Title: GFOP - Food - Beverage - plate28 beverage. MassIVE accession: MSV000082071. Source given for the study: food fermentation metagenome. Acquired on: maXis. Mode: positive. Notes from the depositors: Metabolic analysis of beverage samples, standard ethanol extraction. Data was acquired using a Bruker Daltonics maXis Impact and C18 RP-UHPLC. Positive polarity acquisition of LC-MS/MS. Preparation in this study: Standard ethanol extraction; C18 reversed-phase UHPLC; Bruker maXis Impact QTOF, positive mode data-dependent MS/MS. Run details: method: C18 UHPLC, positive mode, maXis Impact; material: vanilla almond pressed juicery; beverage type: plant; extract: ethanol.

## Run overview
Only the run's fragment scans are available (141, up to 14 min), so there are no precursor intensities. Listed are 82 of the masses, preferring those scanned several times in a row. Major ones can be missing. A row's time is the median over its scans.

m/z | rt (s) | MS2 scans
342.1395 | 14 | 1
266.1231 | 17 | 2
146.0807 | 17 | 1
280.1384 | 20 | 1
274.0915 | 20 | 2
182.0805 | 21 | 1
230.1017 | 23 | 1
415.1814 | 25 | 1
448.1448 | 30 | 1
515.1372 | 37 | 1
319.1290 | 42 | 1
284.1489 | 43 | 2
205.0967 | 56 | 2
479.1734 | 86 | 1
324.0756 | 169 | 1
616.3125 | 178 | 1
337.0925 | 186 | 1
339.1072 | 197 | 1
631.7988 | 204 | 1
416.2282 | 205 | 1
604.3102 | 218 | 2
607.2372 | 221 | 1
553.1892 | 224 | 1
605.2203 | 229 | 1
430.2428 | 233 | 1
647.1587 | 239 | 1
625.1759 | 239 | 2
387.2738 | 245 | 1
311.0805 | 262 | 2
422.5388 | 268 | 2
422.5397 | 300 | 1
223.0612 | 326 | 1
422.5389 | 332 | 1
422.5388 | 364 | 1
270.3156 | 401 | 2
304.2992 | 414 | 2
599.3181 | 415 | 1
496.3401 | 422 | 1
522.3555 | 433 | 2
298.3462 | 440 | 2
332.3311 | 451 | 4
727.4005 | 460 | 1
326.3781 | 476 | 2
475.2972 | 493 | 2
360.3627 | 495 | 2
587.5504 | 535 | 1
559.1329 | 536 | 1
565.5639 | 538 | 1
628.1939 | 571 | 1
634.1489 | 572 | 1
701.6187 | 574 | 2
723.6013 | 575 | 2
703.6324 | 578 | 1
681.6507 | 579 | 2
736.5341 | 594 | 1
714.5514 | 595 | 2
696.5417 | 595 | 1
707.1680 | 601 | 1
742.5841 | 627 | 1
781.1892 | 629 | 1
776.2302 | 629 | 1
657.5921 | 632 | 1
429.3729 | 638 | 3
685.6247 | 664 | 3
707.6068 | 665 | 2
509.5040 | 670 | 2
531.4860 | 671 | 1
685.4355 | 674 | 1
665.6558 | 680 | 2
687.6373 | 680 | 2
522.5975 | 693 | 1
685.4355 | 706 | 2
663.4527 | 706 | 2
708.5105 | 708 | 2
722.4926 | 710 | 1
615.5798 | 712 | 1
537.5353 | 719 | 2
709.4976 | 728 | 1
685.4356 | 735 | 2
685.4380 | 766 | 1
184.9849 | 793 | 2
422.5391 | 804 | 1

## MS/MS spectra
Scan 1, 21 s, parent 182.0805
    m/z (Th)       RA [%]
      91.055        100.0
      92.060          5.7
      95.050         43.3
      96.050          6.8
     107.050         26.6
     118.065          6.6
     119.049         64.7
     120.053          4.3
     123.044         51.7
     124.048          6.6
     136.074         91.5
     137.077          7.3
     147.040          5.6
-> Level 2: Tyrosine | C9H11NO3 | [M+H]+ | NC(Cc1ccc(O)cc1)C(=O)O Ambiguous: 3-Hydroxyphenylalanine (NC(Cc1cccc(O)c1)C(=O)O) fits too.

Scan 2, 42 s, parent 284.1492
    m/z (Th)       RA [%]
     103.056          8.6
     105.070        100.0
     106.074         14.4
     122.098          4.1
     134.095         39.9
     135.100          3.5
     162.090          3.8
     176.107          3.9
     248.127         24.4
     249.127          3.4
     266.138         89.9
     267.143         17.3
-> C14H22NO5+; most likely C14H21NO5 as [M+H]+. No structure assigned. Confidence 0.99.
Structure candidates for C14H21NO5 [M+H]+, most likely first:
3,4,5,6-tetrahydroxy-2-(2-phenylethylamino)hexanal, O=CC(NCCc1ccccc1)C(O)C(O)C(O)CO: 0.14
OCC1OC(O)(CNCCc2ccccc2)C(O)C1O (in silico): 0.05
OC1COC(O)(CNCCc2ccccc2)C(O)C1O (in silico): 0.05
OCC1(O)OC(CNCCc2ccccc2)C(O)C1O: 0.03
other: 0.73

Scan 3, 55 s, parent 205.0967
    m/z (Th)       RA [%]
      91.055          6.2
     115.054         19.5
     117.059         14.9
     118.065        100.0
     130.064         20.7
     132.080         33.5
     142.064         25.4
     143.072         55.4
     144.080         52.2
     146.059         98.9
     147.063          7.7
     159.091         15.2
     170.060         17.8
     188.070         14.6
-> [M+H]+, C11H12N2O2, c1cccc2[nH]cc(CC(N)C(=O)O)c12, Tryptophan [level 2] Stereochemistry is not determined.

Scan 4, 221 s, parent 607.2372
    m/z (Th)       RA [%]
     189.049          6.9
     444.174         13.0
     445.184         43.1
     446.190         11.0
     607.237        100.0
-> Neutral losses: C6H10O5 to 445.184. [M+Na]+ of C28H40O13; a weak lead is COc1cc(CC(CO)C(CO)Cc2cc(OC)c(OC3OC(CO)C(O)C(O)C3O)c(OC)c2)cc(OC)c1O or something close to it. Confidence 0.51.
Structure candidates for C28H40O13 [M+Na]+, most likely first:
COc1cc(CC(CO)C(CO)Cc2cc(OC)c(OC3OC(CO)C(O)C(O)C3O)c(OC)c2)cc(OC)c1O: 0.41
COc1cc(CC(CO)C(COC2OC(CO)C(O)C(O)C2O)Cc2cc(OC)c(O)c(OC)c2)cc(OC)c1O: 0.18
COCC(Cc1cc(OC)c(O)c(OC)c1)C(COC1OC(CO)C(O)C(O)C1O)Cc1cc(O)c(O)c(OC)c1: 0.03
other: 0.38

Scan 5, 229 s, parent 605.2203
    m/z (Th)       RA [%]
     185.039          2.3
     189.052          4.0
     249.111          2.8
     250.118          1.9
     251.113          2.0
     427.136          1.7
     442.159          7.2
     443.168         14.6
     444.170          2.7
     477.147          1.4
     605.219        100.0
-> Neutral losses: C6H10O5 to 443.168. [M+Na]+ of C28H38O13; a weak lead is Tortoside B (Manglieside E), COc1cc(C2OCC(Cc3cc(OC)c(OC4OC(CO)C(O)C(O)C4O)c(OC)c3)C2CO)cc(OC)c1O or something close to it. Confidence 0.51.
Structure candidates for C28H38O13 [M+Na]+, most likely first:
Tortoside B (Manglieside E), COc1cc(C2OCC(Cc3cc(OC)c(OC4OC(CO)C(O)C(O)C4O)c(OC)c3)C2CO)cc(OC)c1O: 0.19
5,5'-Dimethoxylariciresinol 4-O-glucoside, COc1cc(CC2COC(c3cc(OC)c(OC4OC(CO)C(O)C(O)C4O)c(OC)c3)C2CO)cc(OC)c1O: 0.15
COc1cc(C2CC(CO)C(Cc3cc(OC)c(OC4OC(CO)C(O)C(O)C4O)c(OC)c3)O2)cc(OC)c1O: 0.07
other: 0.59

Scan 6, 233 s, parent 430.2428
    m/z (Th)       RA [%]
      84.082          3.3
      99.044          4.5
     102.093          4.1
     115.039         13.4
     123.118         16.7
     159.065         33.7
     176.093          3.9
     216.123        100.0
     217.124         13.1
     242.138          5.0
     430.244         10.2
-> [M+H]+ of C21H35NO8, probably COC(=O)CCC(=O)OCCN1C(C)(C)CC(OC(=O)CCC(=O)OC)CC1(C)C. Confidence 0.78. Class: Carboxylic acids and derivatives.
Structure candidates for C21H35NO8 [M+H]+, most likely first:
COC(=O)CCC(=O)OCCN1C(C)(C)CC(OC(=O)CCC(=O)OC)CC1(C)C: 0.78
other: 0.22

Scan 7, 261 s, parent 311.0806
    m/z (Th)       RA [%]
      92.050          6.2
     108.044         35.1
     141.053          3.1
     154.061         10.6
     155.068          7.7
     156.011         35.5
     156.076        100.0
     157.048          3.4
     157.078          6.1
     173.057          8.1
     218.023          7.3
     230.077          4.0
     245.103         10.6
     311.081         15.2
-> [M+H]+ of C12H14N4O4S, probably Sulfadimethoxine, COc1cc(NS(=O)(=O)c2ccc(N)cc2)nc(OC)n1. Confidence 0.79. Class: Benzene and substituted derivatives.
Structure candidates for C12H14N4O4S [M+H]+, most likely first:
Sulfadimethoxine, COc1cc(NS(=O)(=O)c2ccc(N)cc2)nc(OC)n1: 0.79
sulphamoprine, COc1cc(OC)nc(NS(=O)(=O)c2ccc(N)cc2)n1: 0.09
Sulfadoxine, COc1ncnc(NS(=O)(=O)c2ccc(N)cc2)c1OC: 0.05
other: 0.07

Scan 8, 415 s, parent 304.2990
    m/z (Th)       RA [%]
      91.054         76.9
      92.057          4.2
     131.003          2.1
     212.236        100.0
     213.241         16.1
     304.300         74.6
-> [M]+ of C21H38N: Benzododecinium, CCCCCCCCCCCC[N+](C)(C)Cc1ccccc1, or an isomer much like it. Confidence 0.97. Class: Benzene and substituted derivatives.

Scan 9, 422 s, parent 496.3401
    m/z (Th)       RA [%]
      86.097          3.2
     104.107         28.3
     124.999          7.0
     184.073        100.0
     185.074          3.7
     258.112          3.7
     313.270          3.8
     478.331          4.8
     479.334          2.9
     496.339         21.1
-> Fragments are those of a lysophosphatidylcholine. Mass fits LPC 16:0, C24H50NO7P, as [M+H]+.

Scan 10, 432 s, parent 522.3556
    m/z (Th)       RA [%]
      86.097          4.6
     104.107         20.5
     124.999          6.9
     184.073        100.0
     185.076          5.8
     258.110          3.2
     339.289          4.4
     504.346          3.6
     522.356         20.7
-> [M+H]+ of LPC 18:1, C26H52NO7P (rule-based lipid annotation).

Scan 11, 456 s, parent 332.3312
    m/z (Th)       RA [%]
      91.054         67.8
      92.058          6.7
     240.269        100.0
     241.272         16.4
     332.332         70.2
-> [M]+ of C23H42N: Benzyl-dimethyl-tetradecylammonium, CCCCCCCCCCCCCC[N+](C)(C)Cc1ccccc1, or an isomer much like it. Confidence 0.97. Class: Benzene and substituted derivatives.

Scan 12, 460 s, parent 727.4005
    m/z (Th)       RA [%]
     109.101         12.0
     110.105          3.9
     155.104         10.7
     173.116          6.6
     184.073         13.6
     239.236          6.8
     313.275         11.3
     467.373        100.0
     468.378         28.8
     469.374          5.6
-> Likely the lipid PI 25:1;O (C34H63O14P, [M+H]+). Confidence 0.81.

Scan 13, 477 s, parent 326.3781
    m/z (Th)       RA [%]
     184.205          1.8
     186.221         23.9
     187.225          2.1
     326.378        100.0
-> [M]+ of C22H48N: Didecyl-dimethylammonium, CCCCCCCCCC[N+](C)(C)CCCCCCCCCC, or an isomer much like it. Confidence 0.96. Class: Organonitrogen compounds.

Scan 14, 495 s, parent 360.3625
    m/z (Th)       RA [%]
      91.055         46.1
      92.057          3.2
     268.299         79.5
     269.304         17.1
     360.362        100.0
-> [M]+ of C25H46N: Cetalkonium, CCCCCCCCCCCCCCCC[N+](C)(C)Cc1ccccc1, or an isomer much like it. Confidence 0.97.

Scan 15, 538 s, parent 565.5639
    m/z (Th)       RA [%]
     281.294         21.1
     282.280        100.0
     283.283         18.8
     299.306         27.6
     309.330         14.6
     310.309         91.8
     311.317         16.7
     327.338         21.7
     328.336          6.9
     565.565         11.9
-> [M+H]+ of C36H72N2O2; a weak lead is N-[2-(hexadecanoylamino)ethyl]octadecanamide, CCCCCCCCCCCCCCCCCC(=O)NCCNC(=O)CCCCCCCCCCCCCCC or something close to it. Confidence 0.52. Class: Fatty Acyls.

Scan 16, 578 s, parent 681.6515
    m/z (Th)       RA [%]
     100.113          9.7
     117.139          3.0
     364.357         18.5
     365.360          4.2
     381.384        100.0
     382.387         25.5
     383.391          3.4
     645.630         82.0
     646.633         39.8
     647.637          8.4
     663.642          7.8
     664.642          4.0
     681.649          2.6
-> Neutral losses: 2 H2O to 645.630. [M+H]+ of C42H84N2O4; a weak lead is CCCCCCC(O)CCCCCCCCCCC(=O)NCCCCCCNC(=O)CCCCCCCCCCC(O)CCCCCC or something close to it. Confidence 0.51.

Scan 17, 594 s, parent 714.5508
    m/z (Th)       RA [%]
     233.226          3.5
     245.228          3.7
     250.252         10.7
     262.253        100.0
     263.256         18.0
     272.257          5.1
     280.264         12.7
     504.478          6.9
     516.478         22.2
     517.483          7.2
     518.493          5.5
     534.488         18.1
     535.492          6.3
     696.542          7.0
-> Neutral losses: C6H12O6 to 534.488. Tentatively the lipid HexCer 34:2;O3 (C40H75NO9, [M+H]+). Confidence 0.53.

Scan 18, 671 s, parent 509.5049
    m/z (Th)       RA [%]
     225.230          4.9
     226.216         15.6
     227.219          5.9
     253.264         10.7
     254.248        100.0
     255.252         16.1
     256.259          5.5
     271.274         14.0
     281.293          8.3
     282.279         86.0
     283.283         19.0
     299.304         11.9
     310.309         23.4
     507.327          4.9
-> [M+H]+ of C32H64N2O2; a weak lead is N-[2-(tetradecanoylamino)ethyl]hexadecanamide, CCCCCCCCCCCCCCCC(=O)NCCNC(=O)CCCCCCCCCCCCC or something close to it. Confidence 0.50.

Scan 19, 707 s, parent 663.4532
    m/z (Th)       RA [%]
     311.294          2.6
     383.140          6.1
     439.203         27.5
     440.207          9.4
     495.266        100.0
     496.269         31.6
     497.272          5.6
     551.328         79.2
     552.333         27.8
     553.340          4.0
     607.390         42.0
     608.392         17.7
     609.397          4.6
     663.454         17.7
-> [M+H]+, C42H63O4P, CC(C)(C)c1ccc(OP(=O)(Oc2ccc(C(C)(C)C)cc2C(C)(C)C)Oc2ccc(C(C)(C)C)cc2C(C)(C)C)c(C(C)(C)C)c1, Tris(2,4-di-tert-butylphenyl)phosphate [level 2]

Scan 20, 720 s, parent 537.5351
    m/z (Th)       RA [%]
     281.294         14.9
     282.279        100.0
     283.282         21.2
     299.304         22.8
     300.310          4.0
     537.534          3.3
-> [M+H]+ of C34H68N2O2; a weak lead is N-[2-(hexadecanoylamino)ethyl]hexadecanamide, CCCCCCCCCCCCCCCC(=O)NCCNC(=O)CCCCCCCCCCCCCCC or something close to it. Confidence 0.68. Class: Fatty Acyls.

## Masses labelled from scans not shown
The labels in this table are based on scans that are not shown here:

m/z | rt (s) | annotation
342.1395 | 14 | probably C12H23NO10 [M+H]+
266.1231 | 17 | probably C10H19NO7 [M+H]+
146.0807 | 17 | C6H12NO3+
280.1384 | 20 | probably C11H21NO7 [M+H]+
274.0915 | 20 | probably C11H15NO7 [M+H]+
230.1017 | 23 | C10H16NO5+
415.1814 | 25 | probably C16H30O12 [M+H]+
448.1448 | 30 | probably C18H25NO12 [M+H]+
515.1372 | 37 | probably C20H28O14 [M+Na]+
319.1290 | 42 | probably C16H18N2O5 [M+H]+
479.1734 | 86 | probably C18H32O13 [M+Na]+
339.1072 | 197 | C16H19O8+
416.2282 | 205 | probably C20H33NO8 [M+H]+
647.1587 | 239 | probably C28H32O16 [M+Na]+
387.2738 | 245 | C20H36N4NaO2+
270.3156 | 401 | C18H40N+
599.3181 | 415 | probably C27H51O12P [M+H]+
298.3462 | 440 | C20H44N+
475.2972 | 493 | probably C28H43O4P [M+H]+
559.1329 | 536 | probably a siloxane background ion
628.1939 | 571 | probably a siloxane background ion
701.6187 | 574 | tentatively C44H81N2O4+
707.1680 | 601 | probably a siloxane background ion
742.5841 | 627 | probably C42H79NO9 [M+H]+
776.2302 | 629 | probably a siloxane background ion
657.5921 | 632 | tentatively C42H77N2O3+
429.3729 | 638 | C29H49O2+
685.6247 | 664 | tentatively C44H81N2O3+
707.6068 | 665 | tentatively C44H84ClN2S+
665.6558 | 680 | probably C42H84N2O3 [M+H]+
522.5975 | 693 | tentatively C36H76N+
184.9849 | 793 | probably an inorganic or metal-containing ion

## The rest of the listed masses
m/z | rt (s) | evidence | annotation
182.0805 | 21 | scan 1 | putatively Tyrosine or an isomer, C9H11NO3 [M+H]+
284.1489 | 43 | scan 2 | probably C14H21NO5 [M+H]+
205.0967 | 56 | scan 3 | putatively Tryptophan, C11H12N2O2 [M+H]+
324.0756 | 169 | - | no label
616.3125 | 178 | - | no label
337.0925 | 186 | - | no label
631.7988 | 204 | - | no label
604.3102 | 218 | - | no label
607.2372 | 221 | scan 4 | tentatively COc1cc(CC(CO)C(CO)Cc2cc(OC)c(OC3OC(CO)C(O)C(O)C3O)c(OC)c2)cc(OC)c1O or an isomer, C28H40O13 [M+Na]+
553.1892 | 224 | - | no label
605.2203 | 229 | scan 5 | tentatively Tortoside B (Manglieside E) or an isomer, C28H38O13 [M+Na]+
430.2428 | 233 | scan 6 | likely COC(=O)CCC(=O)OCCN1C(C)(C)CC(OC(=O)CCC(=O)OC)CC1(C)C, C21H35NO8 [M+H]+, usually a lab contaminant
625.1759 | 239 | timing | probably [M+H]+ of the molecule that gives 647.1587 (C28H32O16)
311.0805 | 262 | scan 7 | likely Sulfadimethoxine, C12H14N4O4S [M+H]+, often an added standard
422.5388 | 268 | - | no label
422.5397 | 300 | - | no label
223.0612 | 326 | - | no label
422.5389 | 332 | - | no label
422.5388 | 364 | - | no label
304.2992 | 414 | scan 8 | Benzododecinium or an isomer, C21H38N [M]+, usually a lab contaminant
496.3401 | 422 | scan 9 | LPC 16:0, C24H50NO7P [M+H]+
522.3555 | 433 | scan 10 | LPC 18:1, C26H52NO7P [M+H]+
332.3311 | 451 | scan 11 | Benzyl-dimethyl-tetradecylammonium or an isomer, C23H42N [M]+, usually a lab contaminant
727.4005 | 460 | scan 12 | likely PI 25:1;O, C34H63O14P [M+H]+
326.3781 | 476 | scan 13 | Didecyl-dimethylammonium or an isomer, C22H48N [M]+, usually a lab contaminant
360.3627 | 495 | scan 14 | Cetalkonium or an isomer, C25H46N [M]+, usually a lab contaminant
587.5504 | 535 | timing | probably [M+Na]+ of the molecule that gives 565.5639 (tentatively N-[2-(hexadecanoylamino)ethyl]octadecanamide or an isomer), usually a lab contaminant
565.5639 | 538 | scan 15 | tentatively N-[2-(hexadecanoylamino)ethyl]octadecanamide or an isomer, C36H72N2O2 [M+H]+, usually a lab contaminant
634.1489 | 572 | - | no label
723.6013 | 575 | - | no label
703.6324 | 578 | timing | probably [M+Na]+ of the molecule that gives 681.6507 (C42H84N2O4), usually a lab contaminant
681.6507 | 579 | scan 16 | tentatively CCCCCCC(O)CCCCCCCCCCC(=O)NCCCCCCNC(=O)CCCCCCCCCCC(O)CCCCCC or an isomer, C42H84N2O4 [M+H]+, usually a lab contaminant
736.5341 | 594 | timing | probably [M+Na]+ of the molecule that gives 714.5514 (tentatively HexCer 34:2;O3)
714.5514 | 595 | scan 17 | tentatively HexCer 34:2;O3, C40H75NO9 [M+H]+
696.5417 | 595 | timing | probably [M+H-H2O]+ of the molecule that gives 714.5514 (tentatively HexCer 34:2;O3)
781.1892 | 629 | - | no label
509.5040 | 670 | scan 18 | tentatively N-[2-(tetradecanoylamino)ethyl]hexadecanamide or an isomer, C32H64N2O2 [M+H]+, usually a lab contaminant
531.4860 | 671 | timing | probably [M+Na]+ of the molecule that gives 509.5040 (C32H64N2O2), usually a lab contaminant
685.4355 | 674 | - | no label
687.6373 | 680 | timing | probably [M+Na]+ of the molecule that gives 665.6558 (C42H84N2O3)
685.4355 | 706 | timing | probably [M+Na]+ of the molecule that gives 663.4527 (putatively Tris(2,4-di-tert-butylphenyl)phosphate), usually a lab contaminant
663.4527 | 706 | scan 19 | putatively Tris(2,4-di-tert-butylphenyl)phosphate, C42H63O4P [M+H]+, usually a lab contaminant
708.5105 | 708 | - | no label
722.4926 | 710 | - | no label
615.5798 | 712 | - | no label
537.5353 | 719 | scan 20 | tentatively N-[2-(hexadecanoylamino)ethyl]hexadecanamide or an isomer, C34H68N2O2 [M+H]+, usually a lab contaminant
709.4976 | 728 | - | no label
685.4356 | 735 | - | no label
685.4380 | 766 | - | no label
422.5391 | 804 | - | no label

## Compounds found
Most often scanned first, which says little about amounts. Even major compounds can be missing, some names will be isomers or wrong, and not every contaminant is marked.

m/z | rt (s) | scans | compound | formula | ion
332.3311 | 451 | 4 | Benzyl-dimethyl-tetradecylammonium or an isomer, usually a lab contaminant | C23H42N | [M]+
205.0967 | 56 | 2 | putatively Tryptophan | C11H12N2O2 | [M+H]+
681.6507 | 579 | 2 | tentatively CCCCCCC(O)CCCCCCCCCCC(=O)NCCCCCCNC(=O)CCCCCCCCCCC(O)CCCCCC or an isomer, usually a lab contaminant | C42H84N2O4 | [M+H]+
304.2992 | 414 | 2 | Benzododecinium or an isomer, usually a lab contaminant | C21H38N | [M]+
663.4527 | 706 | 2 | putatively Tris(2,4-di-tert-butylphenyl)phosphate, usually a lab contaminant | C42H63O4P | [M+H]+
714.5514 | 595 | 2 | tentatively HexCer 34:2;O3 | C40H75NO9 | [M+H]+
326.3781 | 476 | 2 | Didecyl-dimethylammonium or an isomer, usually a lab contaminant | C22H48N | [M]+
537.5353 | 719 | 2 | tentatively N-[2-(hexadecanoylamino)ethyl]hexadecanamide or an isomer, usually a lab contaminant | C34H68N2O2 | [M+H]+
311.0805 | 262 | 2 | likely Sulfadimethoxine, often an added standard | C12H14N4O4S | [M+H]+
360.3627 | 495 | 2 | Cetalkonium or an isomer, usually a lab contaminant | C25H46N | [M]+
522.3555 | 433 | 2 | LPC 18:1 | C26H52NO7P | [M+H]+
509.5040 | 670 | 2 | tentatively N-[2-(tetradecanoylamino)ethyl]hexadecanamide or an isomer, usually a lab contaminant | C32H64N2O2 | [M+H]+
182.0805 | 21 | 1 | putatively Tyrosine or an isomer | C9H11NO3 | [M+H]+
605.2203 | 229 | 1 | tentatively Tortoside B (Manglieside E) or an isomer | C28H38O13 | [M+Na]+
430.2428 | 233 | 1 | likely COC(=O)CCC(=O)OCCN1C(C)(C)CC(OC(=O)CCC(=O)OC)CC1(C)C, usually a lab contaminant | C21H35NO8 | [M+H]+
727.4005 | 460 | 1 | likely PI 25:1;O | C34H63O14P | [M+H]+
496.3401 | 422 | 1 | LPC 16:0 | C24H50NO7P | [M+H]+
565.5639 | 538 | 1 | tentatively N-[2-(hexadecanoylamino)ethyl]octadecanamide or an isomer, usually a lab contaminant | C36H72N2O2 | [M+H]+
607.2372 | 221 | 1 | tentatively COc1cc(CC(CO)C(CO)Cc2cc(OC)c(OC3OC(CO)C(O)C(O)C3O)c(OC)c2)cc(OC)c1O or an isomer | C28H40O13 | [M+Na]+